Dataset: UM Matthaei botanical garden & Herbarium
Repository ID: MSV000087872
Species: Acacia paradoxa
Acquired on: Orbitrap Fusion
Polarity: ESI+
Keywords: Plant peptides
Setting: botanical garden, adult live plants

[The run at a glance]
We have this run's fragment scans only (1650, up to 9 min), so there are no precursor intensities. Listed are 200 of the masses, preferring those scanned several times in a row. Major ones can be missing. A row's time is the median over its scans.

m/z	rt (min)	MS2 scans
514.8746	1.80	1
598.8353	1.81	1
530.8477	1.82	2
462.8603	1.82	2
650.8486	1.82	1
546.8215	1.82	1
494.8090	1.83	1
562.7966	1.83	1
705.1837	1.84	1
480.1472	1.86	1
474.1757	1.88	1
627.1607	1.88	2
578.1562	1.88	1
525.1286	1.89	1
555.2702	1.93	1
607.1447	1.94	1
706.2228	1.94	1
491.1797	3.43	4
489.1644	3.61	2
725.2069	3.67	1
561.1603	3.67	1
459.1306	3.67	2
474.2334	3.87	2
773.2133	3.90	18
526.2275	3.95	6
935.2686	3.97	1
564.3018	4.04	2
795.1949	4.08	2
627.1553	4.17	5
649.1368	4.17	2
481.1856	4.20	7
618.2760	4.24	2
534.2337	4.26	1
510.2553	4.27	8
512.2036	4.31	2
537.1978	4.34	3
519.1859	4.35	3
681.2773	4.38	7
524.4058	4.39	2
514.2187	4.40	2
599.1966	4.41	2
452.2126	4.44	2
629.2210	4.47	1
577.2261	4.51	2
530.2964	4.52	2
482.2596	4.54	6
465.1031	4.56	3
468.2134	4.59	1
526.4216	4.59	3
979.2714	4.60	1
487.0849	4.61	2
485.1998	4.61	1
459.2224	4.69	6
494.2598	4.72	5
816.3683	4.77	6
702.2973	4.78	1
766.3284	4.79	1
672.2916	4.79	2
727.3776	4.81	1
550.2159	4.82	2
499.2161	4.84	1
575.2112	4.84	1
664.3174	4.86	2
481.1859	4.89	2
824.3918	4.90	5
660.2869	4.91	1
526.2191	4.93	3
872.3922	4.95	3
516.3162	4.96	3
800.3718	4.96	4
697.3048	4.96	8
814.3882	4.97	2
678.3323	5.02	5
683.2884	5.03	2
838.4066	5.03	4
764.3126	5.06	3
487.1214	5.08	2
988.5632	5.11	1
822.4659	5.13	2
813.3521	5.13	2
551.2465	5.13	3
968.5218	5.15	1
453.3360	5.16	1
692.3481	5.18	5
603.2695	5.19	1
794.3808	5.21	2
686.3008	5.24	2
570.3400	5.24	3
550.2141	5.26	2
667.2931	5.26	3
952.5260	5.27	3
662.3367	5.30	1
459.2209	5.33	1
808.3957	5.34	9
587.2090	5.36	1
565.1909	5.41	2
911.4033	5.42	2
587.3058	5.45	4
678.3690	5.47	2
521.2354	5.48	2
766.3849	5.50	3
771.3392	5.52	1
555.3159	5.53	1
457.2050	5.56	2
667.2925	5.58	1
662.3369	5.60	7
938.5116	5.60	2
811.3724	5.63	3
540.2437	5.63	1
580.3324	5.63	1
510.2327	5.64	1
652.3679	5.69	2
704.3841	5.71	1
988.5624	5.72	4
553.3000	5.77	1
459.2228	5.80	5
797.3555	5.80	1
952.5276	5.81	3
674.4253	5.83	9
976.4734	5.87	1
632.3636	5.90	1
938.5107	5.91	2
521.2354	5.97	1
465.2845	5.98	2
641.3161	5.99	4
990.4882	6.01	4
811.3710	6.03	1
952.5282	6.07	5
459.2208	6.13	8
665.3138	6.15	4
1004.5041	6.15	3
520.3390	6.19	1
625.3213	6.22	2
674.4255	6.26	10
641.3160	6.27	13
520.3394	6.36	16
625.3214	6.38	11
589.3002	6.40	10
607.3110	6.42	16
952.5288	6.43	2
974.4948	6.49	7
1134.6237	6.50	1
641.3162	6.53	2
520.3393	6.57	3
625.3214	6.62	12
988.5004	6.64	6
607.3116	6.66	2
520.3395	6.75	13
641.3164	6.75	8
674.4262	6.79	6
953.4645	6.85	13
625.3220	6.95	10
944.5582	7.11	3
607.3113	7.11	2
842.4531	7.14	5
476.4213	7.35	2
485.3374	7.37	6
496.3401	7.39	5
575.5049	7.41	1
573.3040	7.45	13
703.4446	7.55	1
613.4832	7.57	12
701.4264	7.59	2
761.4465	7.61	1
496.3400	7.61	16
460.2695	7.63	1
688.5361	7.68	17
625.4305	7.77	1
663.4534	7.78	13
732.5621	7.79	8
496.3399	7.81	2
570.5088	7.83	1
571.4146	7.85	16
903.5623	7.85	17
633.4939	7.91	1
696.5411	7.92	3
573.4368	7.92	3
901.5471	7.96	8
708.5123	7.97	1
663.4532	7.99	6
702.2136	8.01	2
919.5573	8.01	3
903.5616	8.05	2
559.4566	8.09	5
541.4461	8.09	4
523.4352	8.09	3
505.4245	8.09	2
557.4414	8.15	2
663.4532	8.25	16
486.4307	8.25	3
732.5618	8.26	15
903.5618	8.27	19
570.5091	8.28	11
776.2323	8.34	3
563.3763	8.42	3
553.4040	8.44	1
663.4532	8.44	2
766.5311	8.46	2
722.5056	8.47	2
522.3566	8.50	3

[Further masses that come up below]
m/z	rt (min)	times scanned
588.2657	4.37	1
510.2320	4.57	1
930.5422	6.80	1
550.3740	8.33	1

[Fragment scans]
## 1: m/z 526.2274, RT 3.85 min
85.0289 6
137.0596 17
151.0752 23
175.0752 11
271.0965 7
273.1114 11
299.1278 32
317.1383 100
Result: [M+NH4]+ of C25H32O11; a weak lead is 4,7'-Epoxy-3'-methoxy-4',5,9,9'-lignanetetrol 9'-glucoside, COc1cc(C2Oc3c(O)cc(CCCO)cc3C2COC2OC(CO)C(O)C(O)C2O)ccc1O or something close to it. Estimated probability 0.52.
Chance of each structure for C25H32O11 [M+NH4]+: 28% 4,7'-Epoxy-3'-methoxy-4',5,9,9'-lignanetetrol 9'-glucoside, COc1cc(C2Oc3c(O)cc(CCCO)cc3C2COC2OC(CO)C(O)C(O)C2O)ccc1O | 4% Massonianoside D, COc1cc(C2Oc3c(O)cc(CCCO)cc3C2CO)ccc1OC1OC(CO)C(O)C(O)C1O | 68% not listed
Annotated peaks: 317.1383: C18H21O5+ | 299.1278: C18H19O4+ | 271.0965: C16H15O4+ | 175.0752: C11H11O2+ | 151.0752: C9H11O2+ | 137.0596: C8H9O2+ | 85.0289: C4H5O2+

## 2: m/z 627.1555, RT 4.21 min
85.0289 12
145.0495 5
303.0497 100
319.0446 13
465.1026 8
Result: C27H30O17, seen as [M+H]+. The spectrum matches Quercetin 3-O-sophoroside, C1(CO)OC(Oc2c(-c3ccc(O)c(O)c3)oc3cc(O)cc(O)c3c2=O)C(OC2OC(CO)C(O)C(O)C2O)C(O)C1O (MSI level 2). Alternative with the same formula: Quercetin 3-gentiobioside (O=c1c(OC2OC(COC3OC(CO)C(O)C(O)C3O)C(O)C(O)C2O)c(-c2ccc(O)c(O)c2)oc2cc(O)cc(O)c12).
Annotated peaks: 303.0497: C15H11O7+ | 145.0495: C6H9O4+ | 85.0289: C4H5O2+

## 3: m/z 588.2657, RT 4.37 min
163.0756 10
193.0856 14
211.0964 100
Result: [M+NH4]+ of C27H38O13; a weak lead is COc1cc(C(O)C(CO)Oc2c(OC)cc(CCCO)cc2OC)ccc1OC1OC(CO)C(O)C(O)C1O or something close to it. Estimated probability 0.51.
Annotated peaks: 211.0964: C11H15O4+ | 193.0856: C11H13O3+ | 163.0756: C10H11O2+

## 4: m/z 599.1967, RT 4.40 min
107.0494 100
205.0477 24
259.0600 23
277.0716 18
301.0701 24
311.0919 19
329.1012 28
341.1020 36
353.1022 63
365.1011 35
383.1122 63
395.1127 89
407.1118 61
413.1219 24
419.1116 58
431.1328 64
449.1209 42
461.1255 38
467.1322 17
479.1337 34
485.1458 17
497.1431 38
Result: Likely Phloretin + C-Hex, C-Hex, O=C(CCc1ccc(O)cc1)c1c(O)c(C2OC(CO)C(O)C(O)C2O)c(O)c(C2OC(CO)C(O)C(O)C2O)c1O (C27H34O15, [M+H]+). Estimated probability 0.74. Likely class: Linear 1,3-diarylpropanoids.
Chance of each structure for C27H34O15 [M+H]+: 74% Phloretin + C-Hex, C-Hex, O=C(CCc1ccc(O)cc1)c1c(O)c(C2OC(CO)C(O)C(O)C2O)c(O)c(C2OC(CO)C(O)C(O)C2O)c1O | 4% O=C(CCc1cc(C2OC(CO)C(O)C(O)C2O)c(O)c(C2OC(CO)C(O)C(O)C2O)c1)c1c(O)cc(O)cc1O | 22% not listed
Annotated peaks: 497.1431: C26H25O10+ | 485.1458: C25H25O10+ | 479.1337: C26H23O9+ | 431.1328: C22H23O9+ loss of C5H12O6 | 419.1116: C24H19O7+ | 341.1020: C19H17O6+ | 329.1012: C18H17O6+ | 311.0919: C18H15O5+ | 301.0701: C16H13O6+ | 277.0716: C14H13O6+ | 259.0600: C14H11O5+ | 107.0494: C7H7O+ hydroxybenzyl

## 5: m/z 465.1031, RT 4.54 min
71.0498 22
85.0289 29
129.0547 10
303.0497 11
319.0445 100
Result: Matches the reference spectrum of Myricitrin. Formula C21H20O12, ion [M+H]+, structure CC1OC(Oc2c(-c3cc(O)c(O)c(O)c3)oc3cc(O)cc(O)c3c2=O)C(O)C(O)C1O. Isomers are not excluded.
Annotated peaks: 319.0445: C15H11O8+ loss of C6H10O4 | 303.0497: C15H11O7+ loss of C6H10O5 | 129.0547: C6H9O3+ | 85.0289: C4H5O2+ | 71.0498: C4H7O+

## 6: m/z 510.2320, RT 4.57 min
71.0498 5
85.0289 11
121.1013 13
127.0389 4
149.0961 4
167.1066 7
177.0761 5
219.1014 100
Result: [M+NH4]+ of C25H32O10; a weak lead is Massonianoside B, COc1cc(C2Oc3c(O)cc(CCCO)cc3C2CO)ccc1OC1OC(C)C(O)C(O)C1O or something close to it. This scan alone may not settle the call. Estimated probability 0.59.
Chance of each structure for C25H32O10 [M+NH4]+: 27% Massonianoside B, COc1cc(C2Oc3c(O)cc(CCCO)cc3C2CO)ccc1OC1OC(C)C(O)C(O)C1O | 3% COc1cc(C2Oc3c(O)cc(CCCO)cc3C2COC2OC(C)C(O)C(O)C2O)ccc1O | 70% not listed
Annotated peaks: 219.1014: C13H15O3+ | 177.0761: C7H13O5+ | 167.1066: C10H15O2+ | 149.0961: C10H13O+ | 127.0389: C6H7O3+ | 85.0289: C4H5O2+ | 71.0498: C4H7O+

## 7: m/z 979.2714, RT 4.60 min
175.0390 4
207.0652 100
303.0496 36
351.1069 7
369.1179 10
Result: [M+H]+ of C44H50O25; a weak lead is COc1cc(C=CC(=O)OCC2OC(OC3C(Oc4c(-c5ccc(O)c(O)c5)oc5cc(OC6OC(C)C(O)C(O)C6O)cc(O)c5c4=O)OC(CO)C(O)C3O)C(O)C(O)C2O)cc(OC)c1O or something close to it. Estimated probability 0.52.
Annotated peaks: 369.1179: C17H21O9+ | 351.1069: C17H19O8+ | 303.0496: C15H11O7+ | 207.0652: C11H11O4+ | 175.0390: C10H7O3+

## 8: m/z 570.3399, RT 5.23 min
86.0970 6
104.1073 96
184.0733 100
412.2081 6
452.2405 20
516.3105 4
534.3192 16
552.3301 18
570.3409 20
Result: Tentatively the lipid LPC 18:1;O3 (C26H52NO10P, [M+H]+). Estimated probability 0.95.
Annotated peaks: 570.3409: C26H53NO10P+ precursor | 552.3301: C26H51NO9P+ loss of H2O | 534.3192: C26H49NO8P+ loss of 2 H2O | 516.3105: C26H47NO7P+ loss of 3 H2O | 452.2405: C20H39NO8P+ loss of C6H14O2 | 184.0733: C5H15NO4P+ | 104.1073: C5H14NO+ | 86.0970: C5H12N+

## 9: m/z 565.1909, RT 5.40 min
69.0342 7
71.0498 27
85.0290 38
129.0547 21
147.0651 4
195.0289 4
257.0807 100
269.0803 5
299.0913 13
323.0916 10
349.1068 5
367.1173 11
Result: [M+H]+ of C27H32O13; a weak lead is CC1OC(OCC2OC(Oc3cc(O)c4c(c3)OC(c3ccccc3)CC4=O)C(O)C(O)C2O)C(O)C(O)C1O or something close to it. Estimated probability 0.53.
Chance of each structure for C27H32O13 [M+H]+: 33% CC1OC(OCC2OC(Oc3cc(O)c4c(c3)OC(c3ccccc3)CC4=O)C(O)C(O)C2O)C(O)C(O)C1O | 11% Pinocembrin 7-rhamnosylglucoside, CC1OC(OC2C(Oc3cc(O)c4c(c3)OC(c3ccccc3)CC4=O)OC(CO)C(O)C2O)C(O)C(O)C1O | 56% not listed
Annotated peaks: 367.1173: C21H19O6+ loss of C6H14O7 | 323.0916: C19H15O5+ | 299.0913: C17H15O5+ | 269.0803: C16H13O4+ | 257.0807: C15H13O4+ | 195.0289: C9H7O5+ | 147.0651: C6H11O4+ | 129.0547: C6H9O3+ | 85.0290: C4H5O2+ | 71.0498: C4H7O+ | 69.0342: C4H5O+

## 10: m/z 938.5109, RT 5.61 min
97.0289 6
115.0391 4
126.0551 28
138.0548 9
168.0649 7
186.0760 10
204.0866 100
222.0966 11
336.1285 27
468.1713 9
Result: [M+H]+ of C48H75NO17; a weak lead is CC(=O)NC1C(OC2CCC3(C)C(CCC4(C)C3CC=C3C5CC(C)(C)C6CC5(C(=O)O6)C(O)CC34C)C2(C)C)OC(COC2OCC(O)C(O)C2OC2OCC(O)C(O)C2O)C(O)C1O or something close to it. Estimated probability 0.53.
Chance of each structure for C48H75NO17 [M+H]+: 29% CC(=O)NC1C(OC2CCC3(C)C(CCC4(C)C3CC=C3C5CC(C)(C)C6CC5(C(=O)O6)C(O)CC34C)C2(C)C)OC(COC2OCC(O)C(O)C2OC2OCC(O)C(O)C2O)C(O)C1O | 71% not listed
Annotated peaks: 468.1713: C18H30NO13+ | 336.1285: C13H22NO9+ | 204.0866: C8H14NO5+ | 186.0760: C8H12NO4+ | 138.0548: C7H8NO2+ | 126.0551: C6H8NO2+ | 115.0391: C5H7O3+ | 97.0289: C5H5O2+

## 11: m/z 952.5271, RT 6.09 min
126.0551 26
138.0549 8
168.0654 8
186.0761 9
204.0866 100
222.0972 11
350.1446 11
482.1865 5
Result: [M+H]+ of C49H77NO17; a weak lead is porsapogenin 7, CC(=O)NC1C(OC2CCC3(C)C(CCC4(C)C3CC=C3C5CC(C)(C)C6CC5(C(=O)O6)C(O)CC34C)C2(C)C)OC(COC2OC(C)C(O)C(O)C2OC2OCC(O)C(O)C2O)C(O)C1O or something close to it. Estimated probability 0.51. Likely class: Prenol lipids.
Annotated peaks: 482.1865: C19H32NO13+ | 350.1446: C14H24NO9+ | 222.0972: C8H16NO6+ | 204.0866: C8H14NO5+ | 186.0761: C8H12NO4+ | 168.0654: C8H10NO3+ | 138.0549: C7H8NO2+ | 126.0551: C6H8NO2+

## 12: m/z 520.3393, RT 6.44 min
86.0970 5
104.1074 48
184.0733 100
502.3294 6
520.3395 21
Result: Lipid: LPC 18:2 (C26H50NO7P, [M+H]+). Double-bond position and branching are not determined.
Annotated peaks: 520.3395: C26H51NO7P+ precursor | 502.3294: C26H49NO6P+ loss of H2O | 184.0733: C5H15NO4P+ | 104.1074: C5H14NO+ | 86.0970: C5H12N+

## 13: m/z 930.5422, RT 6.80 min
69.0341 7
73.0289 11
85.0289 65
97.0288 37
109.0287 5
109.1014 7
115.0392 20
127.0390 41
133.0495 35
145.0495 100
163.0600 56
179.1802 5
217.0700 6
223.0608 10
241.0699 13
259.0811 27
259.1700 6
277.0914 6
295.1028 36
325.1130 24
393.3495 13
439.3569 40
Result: [M+NH4]+ of C47H76O17; a weak lead is CC1(C)CCC2(C(=O)O)CCC3(C)C(=CCC4C5(C)CCC(OC6OC(COC7OCC(O)C(O)C7O)C(O)C(O)C6OC6OC(CO)C(O)C(O)C6O)C(C)(C)C5CCC43C)C2C1 or something close to it. Estimated probability 0.52.
Annotated peaks: 439.3569: C30H47O2+ | 325.1130: C12H21O10+ | 295.1028: C11H19O9+ | 277.0914: C11H17O8+ | 259.1700: C17H23O2+ | 259.0811: C11H15O7+ | 223.0608: C11H11O5+ | 179.1802: C13H23+ | 163.0600: C6H11O5+ | 145.0495: C6H9O4+ | 133.0495: C5H9O4+ | 127.0390: C6H7O3+ | 115.0392: C5H7O3+ | 109.1014: C8H13+ | 109.0287: C6H5O2+ | 97.0288: C5H5O2+ | 85.0289: C4H5O2+ | 73.0289: C3H5O2+ | 69.0341: C4H5O+

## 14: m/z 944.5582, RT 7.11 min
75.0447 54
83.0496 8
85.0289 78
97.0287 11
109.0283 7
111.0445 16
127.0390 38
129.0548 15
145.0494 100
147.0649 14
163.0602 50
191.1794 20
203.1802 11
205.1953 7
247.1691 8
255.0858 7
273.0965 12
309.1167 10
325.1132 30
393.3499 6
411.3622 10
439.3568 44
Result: [M+NH4]+ of C48H78O17; a weak lead is CC1OC(OC2C(OC3C(O)C(CO)OC(OC4CCC5(C)C(CCC6(C)C5CC=C5C7CC(C)(C)CCC7(C(=O)O)CCC56C)C4(C)C)C3O)OC(CO)C(O)C2O)C(O)C(O)C1O or something close to it. Estimated probability 0.52. Likely class: Prenol lipids.
Annotated peaks: 439.3568: C30H47O2+ | 411.3622: C29H47O+ | 325.1132: C12H21O10+ | 309.1167: C22H15NO+• | 273.0965: C12H17O7+ | 255.0858: C12H15O6+ | 247.1691: C16H23O2+ | 205.1953: C15H25+ | 203.1802: C15H23+ | 191.1794: C14H23+ | 163.0602: C6H11O5+ | 147.0649: C6H11O4+ | 145.0494: C6H9O4+ | 129.0548: C6H9O3+ | 127.0390: C6H7O3+ | 111.0445: C6H7O2+ | 109.0283: C6H5O2+ | 97.0287: C5H5O2+ | 85.0289: C4H5O2+ | 83.0496: C5H7O+ | 75.0447: C3H7O2+

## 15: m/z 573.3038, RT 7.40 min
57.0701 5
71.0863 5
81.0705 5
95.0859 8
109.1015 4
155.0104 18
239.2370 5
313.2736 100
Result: Probably LPI 16:0, C25H49O12P, as [M+H]+. Estimated probability 0.77.
Annotated peaks: 313.2736: C19H37O3+ | 239.2370: C16H31O+ | 155.0104: C3H8O5P+ | 109.1015: C8H13+ | 95.0859: C7H11+ | 81.0705: C6H9+ | 71.0863: C5H11+ | 57.0701: C4H9+

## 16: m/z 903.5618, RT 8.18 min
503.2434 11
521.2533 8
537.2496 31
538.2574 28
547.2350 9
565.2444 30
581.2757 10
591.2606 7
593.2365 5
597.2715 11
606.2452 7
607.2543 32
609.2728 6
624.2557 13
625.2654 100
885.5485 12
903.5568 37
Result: [M+H]+ of C55H74N4O7; a weak lead is C=Cc1c(C)c2cc3nc(c4c5nc(cc6[nH]c(cc1[nH]2)c(C)c6CC)C(C)=C5C(=O)OC4(O)C(=O)OC)C(CCC(=O)OCC=C(C)CCCC(C)CCCC(C)CCCC(C)C)C3C or something close to it. Estimated probability 0.62. Likely class: Tetrapyrroles and derivatives.
Annotated peaks: 903.5568: C55H75N4O7+ precursor | 625.2654: C35H37N4O7+ | 609.2728: C35H37N4O6+ | 607.2543: C35H35N4O6+ | 597.2715: C34H37N4O6+ | 591.2606: C35H35N4O5+ | 581.2757: C34H37N4O5+ | 565.2444: C33H33N4O5+ | 547.2350: C33H31N4O4+ | 537.2496: C32H33N4O4+ | 521.2533: C31H37O7+

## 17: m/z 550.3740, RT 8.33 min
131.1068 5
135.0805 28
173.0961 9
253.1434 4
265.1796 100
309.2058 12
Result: Tentatively CCCCOCCOCC(O)COc1ccc(C(C)(C)c2ccc(OCC(O)COCCCC)cc2)cc1 (C31H48O7, [M+NH4]+). Estimated probability 0.65.
Chance of each structure for C31H48O7 [M+NH4]+: 65% CCCCOCCOCC(O)COc1ccc(C(C)(C)c2ccc(OCC(O)COCCCC)cc2)cc1 | 3% CC(C)COCCOCC(O)COc1ccc(C(C)(C)c2ccc(OCC(O)COCC(C)C)cc2)cc1 (in silico) | 32% not listed
Annotated peaks: 309.2058: C18H29O4+ | 265.1796: C16H25O3+ | 253.1434: C14H21O4+ | 173.0961: C12H13O+ | 135.0805: C9H11O+ | 131.1068: C7H15O2+

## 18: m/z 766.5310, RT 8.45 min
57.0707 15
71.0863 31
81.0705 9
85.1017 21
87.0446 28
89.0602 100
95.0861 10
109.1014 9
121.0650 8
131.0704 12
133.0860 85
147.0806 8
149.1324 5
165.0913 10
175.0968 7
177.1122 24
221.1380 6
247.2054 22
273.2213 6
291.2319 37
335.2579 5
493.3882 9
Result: [M+NH4]+ of C39H72O13; a weak lead is CCCCCCCCCc1ccc(OCCOCCOCCOCCOCCOCCOCCOCCOCCOCCOCCOCCO)cc1 or something close to it. Estimated probability 0.52.
Chance of each structure for C39H72O13 [M+NH4]+: 33% CCCCCCCCCc1ccc(OCCOCCOCCOCCOCCOCCOCCOCCOCCOCCOCCOCCO)cc1 | 4% CCCCCCC(C)(C)c1ccc(OCCOCCOCCOCCOCCOCCOCCOCCOCCOCCOCCOCCO)cc1 | 63% not listed
Annotated peaks: 335.2579: C21H35O3+ | 291.2319: C19H31O2+ | 273.2213: C19H29O+ | 247.2054: C17H27O+ | 221.1380: C10H21O5+ | 177.1122: C8H17O4+ | 175.0968: C8H15O4+ | 165.0913: C10H13O2+ | 149.1324: C11H17+ | 147.0806: C10H11O+ | 133.0860: C6H13O3+ | 131.0704: C6H11O3+ | 121.0650: C8H9O+ | 109.1014: C8H13+ | 95.0861: C7H11+ | 89.0602: C4H9O2+ | 87.0446: C4H7O2+ | 85.1017: C6H13+ | 81.0705: C6H9+ | 71.0863: C5H11+ | 57.0707: C4H9+

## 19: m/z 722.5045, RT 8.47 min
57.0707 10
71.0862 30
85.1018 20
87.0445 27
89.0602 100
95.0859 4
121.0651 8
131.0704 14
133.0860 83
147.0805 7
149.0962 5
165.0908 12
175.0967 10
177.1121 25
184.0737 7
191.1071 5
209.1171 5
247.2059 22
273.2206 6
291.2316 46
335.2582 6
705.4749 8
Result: [M+NH4]+ of C37H68O12; a weak lead is CCCCCCCCCc1ccc(OCCOCCOCCOCCOCCOCCOCCOCCOCCOCCOCCO)cc1 or something close to it. Estimated probability 0.52.
Chance of each structure for C37H68O12 [M+NH4]+: 37% CCCCCCCCCc1ccc(OCCOCCOCCOCCOCCOCCOCCOCCOCCOCCOCCO)cc1 | 11% CCCCCCC(C)(C)c1ccc(OCCOCCOCCOCCOCCOCCOCCOCCOCCOCCOCCO)cc1 | 6% CCC(C)CCC(CC)c1ccc(OCCOCCOCCOCCOCCOCCOCCOCCOCCOCCOCCO)cc1 | 46% not listed
Annotated peaks: 335.2582: C21H35O3+ | 291.2316: C19H31O2+ | 247.2059: C17H27O+ | 209.1171: C12H17O3+ | 191.1071: C12H15O2+ | 177.1121: C8H17O4+ | 175.0967: C8H15O4+ | 165.0908: C10H13O2+ | 149.0962: C10H13O+ | 147.0805: C10H11O+ | 133.0860: C6H13O3+ | 131.0704: C6H11O3+ | 121.0651: C8H9O+ | 95.0859: C7H11+ | 89.0602: C4H9O2+ | 87.0445: C4H7O2+ | 85.1018: C6H13+ | 71.0862: C5H11+ | 57.0707: C4H9+

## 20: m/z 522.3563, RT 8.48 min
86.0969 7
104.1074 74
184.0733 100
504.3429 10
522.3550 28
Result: LPC 18:1, C26H52NO7P, [M+H]+; lysophosphatidylcholine by its class-specific fragments. Double-bond position and branching are not determined.
Annotated peaks: 522.3550: C26H53NO7P+ precursor | 184.0733: C5H15NO4P+ | 104.1074: C5H14NO+ | 86.0969: C5H12N+

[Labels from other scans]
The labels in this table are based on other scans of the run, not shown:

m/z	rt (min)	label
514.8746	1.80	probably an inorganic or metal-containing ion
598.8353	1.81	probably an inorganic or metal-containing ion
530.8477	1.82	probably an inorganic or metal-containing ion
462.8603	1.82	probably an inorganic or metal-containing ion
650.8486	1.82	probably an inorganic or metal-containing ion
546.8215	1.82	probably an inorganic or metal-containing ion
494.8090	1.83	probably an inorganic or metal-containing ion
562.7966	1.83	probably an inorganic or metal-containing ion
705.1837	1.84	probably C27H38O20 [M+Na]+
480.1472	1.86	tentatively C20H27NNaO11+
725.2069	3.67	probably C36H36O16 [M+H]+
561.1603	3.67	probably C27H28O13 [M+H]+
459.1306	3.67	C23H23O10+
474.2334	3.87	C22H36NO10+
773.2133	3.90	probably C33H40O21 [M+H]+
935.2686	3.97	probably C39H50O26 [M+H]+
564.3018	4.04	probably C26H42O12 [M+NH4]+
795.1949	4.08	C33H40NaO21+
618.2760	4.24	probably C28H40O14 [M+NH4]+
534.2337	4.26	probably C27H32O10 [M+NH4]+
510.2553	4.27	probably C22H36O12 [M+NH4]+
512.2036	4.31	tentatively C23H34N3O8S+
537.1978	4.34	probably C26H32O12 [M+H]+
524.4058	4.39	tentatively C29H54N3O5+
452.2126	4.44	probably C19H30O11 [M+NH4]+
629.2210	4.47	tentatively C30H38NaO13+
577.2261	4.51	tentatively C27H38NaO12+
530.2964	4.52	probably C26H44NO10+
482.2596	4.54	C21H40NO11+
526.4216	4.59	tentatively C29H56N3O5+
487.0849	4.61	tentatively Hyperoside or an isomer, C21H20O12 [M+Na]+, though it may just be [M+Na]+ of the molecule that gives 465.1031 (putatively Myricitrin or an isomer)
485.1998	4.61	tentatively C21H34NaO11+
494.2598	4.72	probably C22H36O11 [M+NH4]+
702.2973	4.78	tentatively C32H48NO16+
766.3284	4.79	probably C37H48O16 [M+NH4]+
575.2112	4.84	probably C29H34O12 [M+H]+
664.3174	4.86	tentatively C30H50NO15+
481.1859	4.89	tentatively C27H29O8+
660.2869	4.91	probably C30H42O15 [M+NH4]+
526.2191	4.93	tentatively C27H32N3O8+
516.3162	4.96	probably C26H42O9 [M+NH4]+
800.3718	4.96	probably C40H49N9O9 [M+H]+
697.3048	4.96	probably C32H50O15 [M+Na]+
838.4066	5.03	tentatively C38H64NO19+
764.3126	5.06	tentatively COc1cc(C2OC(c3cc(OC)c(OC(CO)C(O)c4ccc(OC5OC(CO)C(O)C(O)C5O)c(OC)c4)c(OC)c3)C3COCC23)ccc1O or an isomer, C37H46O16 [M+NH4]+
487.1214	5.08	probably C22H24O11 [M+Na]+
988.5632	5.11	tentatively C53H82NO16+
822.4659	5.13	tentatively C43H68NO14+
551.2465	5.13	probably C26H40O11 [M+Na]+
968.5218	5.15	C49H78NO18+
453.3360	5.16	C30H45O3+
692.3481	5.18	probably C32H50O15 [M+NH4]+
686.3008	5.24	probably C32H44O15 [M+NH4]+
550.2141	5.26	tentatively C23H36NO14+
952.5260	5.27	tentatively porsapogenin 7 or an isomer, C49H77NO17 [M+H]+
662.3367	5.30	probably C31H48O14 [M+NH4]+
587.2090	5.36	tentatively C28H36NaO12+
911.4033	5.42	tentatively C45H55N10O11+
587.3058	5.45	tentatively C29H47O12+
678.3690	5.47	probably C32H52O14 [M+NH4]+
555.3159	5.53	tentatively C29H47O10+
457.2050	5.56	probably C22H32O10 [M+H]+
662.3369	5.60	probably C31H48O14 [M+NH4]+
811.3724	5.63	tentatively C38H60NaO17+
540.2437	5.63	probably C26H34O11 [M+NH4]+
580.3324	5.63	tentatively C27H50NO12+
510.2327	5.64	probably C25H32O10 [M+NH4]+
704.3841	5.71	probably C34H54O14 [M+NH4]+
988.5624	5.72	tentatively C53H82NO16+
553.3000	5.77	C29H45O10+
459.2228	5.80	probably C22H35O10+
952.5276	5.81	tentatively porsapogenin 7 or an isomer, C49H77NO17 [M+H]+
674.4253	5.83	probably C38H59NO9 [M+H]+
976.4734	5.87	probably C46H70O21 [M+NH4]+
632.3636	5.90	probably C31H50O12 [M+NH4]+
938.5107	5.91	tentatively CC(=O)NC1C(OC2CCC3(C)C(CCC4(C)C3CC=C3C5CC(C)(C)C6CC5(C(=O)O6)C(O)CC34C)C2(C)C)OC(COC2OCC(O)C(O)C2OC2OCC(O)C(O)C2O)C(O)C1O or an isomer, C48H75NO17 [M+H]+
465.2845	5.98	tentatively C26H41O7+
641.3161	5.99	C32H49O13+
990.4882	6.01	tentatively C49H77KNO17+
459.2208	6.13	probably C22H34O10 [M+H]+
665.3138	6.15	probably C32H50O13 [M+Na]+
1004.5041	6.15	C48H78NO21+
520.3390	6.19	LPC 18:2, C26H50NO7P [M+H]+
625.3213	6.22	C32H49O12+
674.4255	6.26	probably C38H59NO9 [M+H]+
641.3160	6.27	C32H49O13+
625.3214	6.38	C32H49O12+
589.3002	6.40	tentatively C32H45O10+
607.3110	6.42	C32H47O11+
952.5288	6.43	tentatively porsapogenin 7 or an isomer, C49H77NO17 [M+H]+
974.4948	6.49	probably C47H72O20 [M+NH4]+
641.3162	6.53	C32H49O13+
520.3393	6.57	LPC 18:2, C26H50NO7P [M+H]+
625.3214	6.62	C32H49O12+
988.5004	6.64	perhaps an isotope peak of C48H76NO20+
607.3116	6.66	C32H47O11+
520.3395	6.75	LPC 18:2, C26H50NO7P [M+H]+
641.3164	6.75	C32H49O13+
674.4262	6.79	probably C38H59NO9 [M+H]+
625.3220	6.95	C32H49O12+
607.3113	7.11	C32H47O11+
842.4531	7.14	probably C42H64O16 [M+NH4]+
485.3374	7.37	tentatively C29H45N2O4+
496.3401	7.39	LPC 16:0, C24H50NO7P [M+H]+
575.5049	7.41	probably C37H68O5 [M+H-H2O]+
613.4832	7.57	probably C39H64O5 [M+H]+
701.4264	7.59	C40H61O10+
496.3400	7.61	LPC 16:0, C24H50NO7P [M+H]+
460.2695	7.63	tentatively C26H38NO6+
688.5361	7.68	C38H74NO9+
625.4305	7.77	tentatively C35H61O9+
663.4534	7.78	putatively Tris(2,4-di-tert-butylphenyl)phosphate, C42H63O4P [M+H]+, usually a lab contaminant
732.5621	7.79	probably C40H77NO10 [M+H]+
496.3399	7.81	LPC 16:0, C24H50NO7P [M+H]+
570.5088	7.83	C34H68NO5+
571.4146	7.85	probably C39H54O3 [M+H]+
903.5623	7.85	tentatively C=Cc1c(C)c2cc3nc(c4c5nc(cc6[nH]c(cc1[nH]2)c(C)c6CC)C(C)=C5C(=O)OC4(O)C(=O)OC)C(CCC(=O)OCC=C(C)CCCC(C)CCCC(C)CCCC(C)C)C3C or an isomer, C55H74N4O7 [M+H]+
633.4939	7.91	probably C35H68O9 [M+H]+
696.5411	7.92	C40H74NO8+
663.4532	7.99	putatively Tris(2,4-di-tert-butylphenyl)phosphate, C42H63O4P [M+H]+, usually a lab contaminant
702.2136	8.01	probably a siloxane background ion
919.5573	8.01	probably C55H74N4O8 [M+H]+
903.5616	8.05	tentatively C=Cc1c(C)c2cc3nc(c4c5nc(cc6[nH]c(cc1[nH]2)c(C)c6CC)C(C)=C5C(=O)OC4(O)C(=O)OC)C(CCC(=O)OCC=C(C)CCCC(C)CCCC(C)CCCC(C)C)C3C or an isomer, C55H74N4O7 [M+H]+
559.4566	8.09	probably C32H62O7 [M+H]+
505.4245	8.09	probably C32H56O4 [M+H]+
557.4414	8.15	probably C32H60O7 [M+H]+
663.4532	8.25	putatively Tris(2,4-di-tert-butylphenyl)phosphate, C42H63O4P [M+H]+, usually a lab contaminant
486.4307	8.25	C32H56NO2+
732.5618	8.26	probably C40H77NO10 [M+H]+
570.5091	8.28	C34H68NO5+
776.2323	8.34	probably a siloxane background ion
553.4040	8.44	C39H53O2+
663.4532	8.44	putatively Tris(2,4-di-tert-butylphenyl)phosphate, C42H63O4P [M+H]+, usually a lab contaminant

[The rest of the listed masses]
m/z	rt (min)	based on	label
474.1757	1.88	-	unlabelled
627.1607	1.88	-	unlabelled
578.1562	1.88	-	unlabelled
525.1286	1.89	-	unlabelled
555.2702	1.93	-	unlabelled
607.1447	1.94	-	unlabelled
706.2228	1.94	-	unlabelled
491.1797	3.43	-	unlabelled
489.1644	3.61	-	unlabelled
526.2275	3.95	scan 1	tentatively 4,7'-Epoxy-3'-methoxy-4',5,9,9'-lignanetetrol 9'-glucoside or an isomer, C25H32O11 [M+NH4]+
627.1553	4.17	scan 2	putatively Quercetin 3-O-sophoroside or an isomer, C27H30O17 [M+H]+
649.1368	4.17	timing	probably [M+Na]+ of the molecule that gives 627.1553 (putatively Quercetin 3-O-sophoroside or an isomer)
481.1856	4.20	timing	probably [M+H-2H2O]+ of the molecule that gives 534.2337 (C27H32O10)
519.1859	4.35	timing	probably [M+H-H2O]+ of the molecule that gives 537.1978 (C26H32O12)
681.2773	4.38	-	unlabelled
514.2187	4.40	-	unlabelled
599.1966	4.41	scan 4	likely Phloretin + C-Hex, C-Hex, C27H34O15 [M+H]+
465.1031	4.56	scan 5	putatively Myricitrin or an isomer, C21H20O12 [M+H]+
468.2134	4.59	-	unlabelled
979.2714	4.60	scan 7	tentatively COc1cc(C=CC(=O)OCC2OC(OC3C(Oc4c(-c5ccc(O)c(O)c5)oc5cc(OC6OC(C)C(O)C(O)C6O)cc(O)c5c4=O)OC(CO)C(O)C3O)C(O)C(O)C2O)cc(OC)c1O or an isomer, C44H50O25 [M+H]+
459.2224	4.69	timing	probably [M+H-H2O]+ of the molecule that gives 494.2598 (C22H36O11)
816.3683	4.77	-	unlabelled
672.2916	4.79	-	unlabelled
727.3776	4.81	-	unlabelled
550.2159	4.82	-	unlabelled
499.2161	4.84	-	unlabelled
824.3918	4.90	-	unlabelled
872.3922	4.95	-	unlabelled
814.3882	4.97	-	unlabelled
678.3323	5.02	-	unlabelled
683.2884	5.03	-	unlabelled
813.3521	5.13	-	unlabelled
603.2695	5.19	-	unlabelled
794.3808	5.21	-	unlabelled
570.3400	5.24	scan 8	tentatively LPC 18:1;O3, C26H52NO10P [M+H]+
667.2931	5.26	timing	probably [M+Na]+ of the molecule that gives 662.3367 (C31H48O14)
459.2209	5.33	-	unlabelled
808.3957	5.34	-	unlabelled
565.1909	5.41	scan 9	tentatively CC1OC(OCC2OC(Oc3cc(O)c4c(c3)OC(c3ccccc3)CC4=O)C(O)C(O)C2O)C(O)C(O)C1O or an isomer, C27H32O13 [M+H]+
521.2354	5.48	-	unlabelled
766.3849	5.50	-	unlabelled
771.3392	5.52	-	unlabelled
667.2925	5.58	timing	probably [M+Na]+ of the molecule that gives 662.3369 (C31H48O14)
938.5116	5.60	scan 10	tentatively CC(=O)NC1C(OC2CCC3(C)C(CCC4(C)C3CC=C3C5CC(C)(C)C6CC5(C(=O)O6)C(O)CC34C)C2(C)C)OC(COC2OCC(O)C(O)C2OC2OCC(O)C(O)C2O)C(O)C1O or an isomer, C48H75NO17 [M+H]+
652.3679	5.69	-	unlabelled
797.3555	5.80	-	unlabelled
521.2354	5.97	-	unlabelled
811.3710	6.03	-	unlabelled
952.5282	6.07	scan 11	tentatively porsapogenin 7 or an isomer, C49H77NO17 [M+H]+
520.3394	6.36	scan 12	LPC 18:2, C26H50NO7P [M+H]+
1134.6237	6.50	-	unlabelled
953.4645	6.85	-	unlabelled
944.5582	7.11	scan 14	tentatively CC1OC(OC2C(OC3C(O)C(CO)OC(OC4CCC5(C)C(CCC6(C)C5CC=C5C7CC(C)(C)CCC7(C(=O)O)CCC56C)C4(C)C)C3O)OC(CO)C(O)C2O)C(O)C(O)C1O or an isomer, C48H78O17 [M+NH4]+
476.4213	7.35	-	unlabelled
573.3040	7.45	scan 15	likely LPI 16:0, C25H49O12P [M+H]+
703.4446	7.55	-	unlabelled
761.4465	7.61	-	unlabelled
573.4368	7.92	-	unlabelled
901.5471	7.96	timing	probably [M+H-H2O]+ of the molecule that gives 919.5573 (C55H74N4O8)
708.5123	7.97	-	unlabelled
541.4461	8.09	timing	probably [M+H-H2O]+ of the molecule that gives 559.4566 (C32H62O7)
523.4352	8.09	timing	probably [M+H-2H2O]+ of the molecule that gives 559.4566 (C32H62O7)
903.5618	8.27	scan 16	tentatively C=Cc1c(C)c2cc3nc(c4c5nc(cc6[nH]c(cc1[nH]2)c(C)c6CC)C(C)=C5C(=O)OC4(O)C(=O)OC)C(CCC(=O)OCC=C(C)CCCC(C)CCCC(C)CCCC(C)C)C3C or an isomer, C55H74N4O7 [M+H]+
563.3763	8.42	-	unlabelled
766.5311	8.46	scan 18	tentatively CCCCCCCCCc1ccc(OCCOCCOCCOCCOCCOCCOCCOCCOCCOCCOCCOCCO)cc1 or an isomer, C39H72O13 [M+NH4]+, usually a lab contaminant
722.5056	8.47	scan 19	tentatively CCCCCCCCCc1ccc(OCCOCCOCCOCCOCCOCCOCCOCCOCCOCCOCCO)cc1 or an isomer, C37H68O12 [M+NH4]+, usually a lab contaminant
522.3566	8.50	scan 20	LPC 18:1, C26H52NO7P [M+H]+
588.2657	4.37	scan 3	tentatively COc1cc(C(O)C(CO)Oc2c(OC)cc(CCCO)cc2OC)ccc1OC1OC(CO)C(O)C(O)C1O or an isomer, C27H38O13 [M+NH4]+
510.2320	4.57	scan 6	tentatively Massonianoside B or an isomer, C25H32O10 [M+NH4]+
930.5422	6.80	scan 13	tentatively CC1(C)CCC2(C(=O)O)CCC3(C)C(=CCC4C5(C)CCC(OC6OC(COC7OCC(O)C(O)C7O)C(O)C(O)C6OC6OC(CO)C(O)C(O)C6O)C(C)(C)C5CCC43C)C2C1 or an isomer, C47H76O17 [M+NH4]+
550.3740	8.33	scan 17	tentatively CCCCOCCOCC(O)COc1ccc(C(C)(C)c2ccc(OCC(O)COCCCC)cc2)cc1, C31H48O7 [M+NH4]+, usually a lab contaminant

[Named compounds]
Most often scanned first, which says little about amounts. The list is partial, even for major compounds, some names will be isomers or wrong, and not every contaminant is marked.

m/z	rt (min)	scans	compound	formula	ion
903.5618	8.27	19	tentatively C=Cc1c(C)c2cc3nc(c4c5nc(cc6[nH]c(cc1[nH]2)c(C)c6CC)C(C)=C5C(=O)OC4(O)C(=O)OC)C(CCC(=O)OCC=C(C)CCCC(C)CCCC(C)CCCC(C)C)C3C or an isomer	C55H74N4O7	[M+H]+
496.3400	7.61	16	LPC 16:0	C24H50NO7P	[M+H]+
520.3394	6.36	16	LPC 18:2	C26H50NO7P	[M+H]+
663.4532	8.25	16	putatively Tris(2,4-di-tert-butylphenyl)phosphate, usually a lab contaminant	C42H63O4P	[M+H]+
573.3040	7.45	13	likely LPI 16:0	C25H49O12P	[M+H]+
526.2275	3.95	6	tentatively 4,7'-Epoxy-3'-methoxy-4',5,9,9'-lignanetetrol 9'-glucoside or an isomer	C25H32O11	[M+NH4]+
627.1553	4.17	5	putatively Quercetin 3-O-sophoroside or an isomer	C27H30O17	[M+H]+
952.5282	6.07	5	tentatively porsapogenin 7 or an isomer	C49H77NO17	[M+H]+
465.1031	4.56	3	putatively Myricitrin or an isomer	C21H20O12	[M+H]+
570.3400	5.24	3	tentatively LPC 18:1;O3	C26H52NO10P	[M+H]+
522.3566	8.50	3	LPC 18:1	C26H52NO7P	[M+H]+
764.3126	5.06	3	tentatively COc1cc(C2OC(c3cc(OC)c(OC(CO)C(O)c4ccc(OC5OC(CO)C(O)C(O)C5O)c(OC)c4)c(OC)c3)C3COCC23)ccc1O or an isomer	C37H46O16	[M+NH4]+
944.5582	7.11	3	tentatively CC1OC(OC2C(OC3C(O)C(CO)OC(OC4CCC5(C)C(CCC6(C)C5CC=C5C7CC(C)(C)CCC7(C(=O)O)CCC56C)C4(C)C)C3O)OC(CO)C(O)C2O)C(O)C(O)C1O or an isomer	C48H78O17	[M+NH4]+
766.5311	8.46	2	tentatively CCCCCCCCCc1ccc(OCCOCCOCCOCCOCCOCCOCCOCCOCCOCCOCCOCCO)cc1 or an isomer, usually a lab contaminant	C39H72O13	[M+NH4]+
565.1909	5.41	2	tentatively CC1OC(OCC2OC(Oc3cc(O)c4c(c3)OC(c3ccccc3)CC4=O)C(O)C(O)C2O)C(O)C(O)C1O or an isomer	C27H32O13	[M+H]+
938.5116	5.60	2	tentatively CC(=O)NC1C(OC2CCC3(C)C(CCC4(C)C3CC=C3C5CC(C)(C)C6CC5(C(=O)O6)C(O)CC34C)C2(C)C)OC(COC2OCC(O)C(O)C2OC2OCC(O)C(O)C2O)C(O)C1O or an isomer	C48H75NO17	[M+H]+
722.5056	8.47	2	tentatively CCCCCCCCCc1ccc(OCCOCCOCCOCCOCCOCCOCCOCCOCCOCCOCCO)cc1 or an isomer, usually a lab contaminant	C37H68O12	[M+NH4]+
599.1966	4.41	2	likely Phloretin + C-Hex, C-Hex	C27H34O15	[M+H]+
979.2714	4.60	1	tentatively COc1cc(C=CC(=O)OCC2OC(OC3C(Oc4c(-c5ccc(O)c(O)c5)oc5cc(OC6OC(C)C(O)C(O)C6O)cc(O)c5c4=O)OC(CO)C(O)C3O)C(O)C(O)C2O)cc(OC)c1O or an isomer	C44H50O25	[M+H]+
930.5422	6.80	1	tentatively CC1(C)CCC2(C(=O)O)CCC3(C)C(=CCC4C5(C)CCC(OC6OC(COC7OCC(O)C(O)C7O)C(O)C(O)C6OC6OC(CO)C(O)C(O)C6O)C(C)(C)C5CCC43C)C2C1 or an isomer	C47H76O17	[M+NH4]+
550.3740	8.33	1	tentatively CCCCOCCOCC(O)COc1ccc(C(C)(C)c2ccc(OCC(O)COCCCC)cc2)cc1, usually a lab contaminant	C31H48O7	[M+NH4]+
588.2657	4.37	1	tentatively COc1cc(C(O)C(CO)Oc2c(OC)cc(CCCO)cc2OC)ccc1OC1OC(CO)C(O)C(O)C1O or an isomer	C27H38O13	[M+NH4]+
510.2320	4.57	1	tentatively Massonianoside B or an isomer	C25H32O10	[M+NH4]+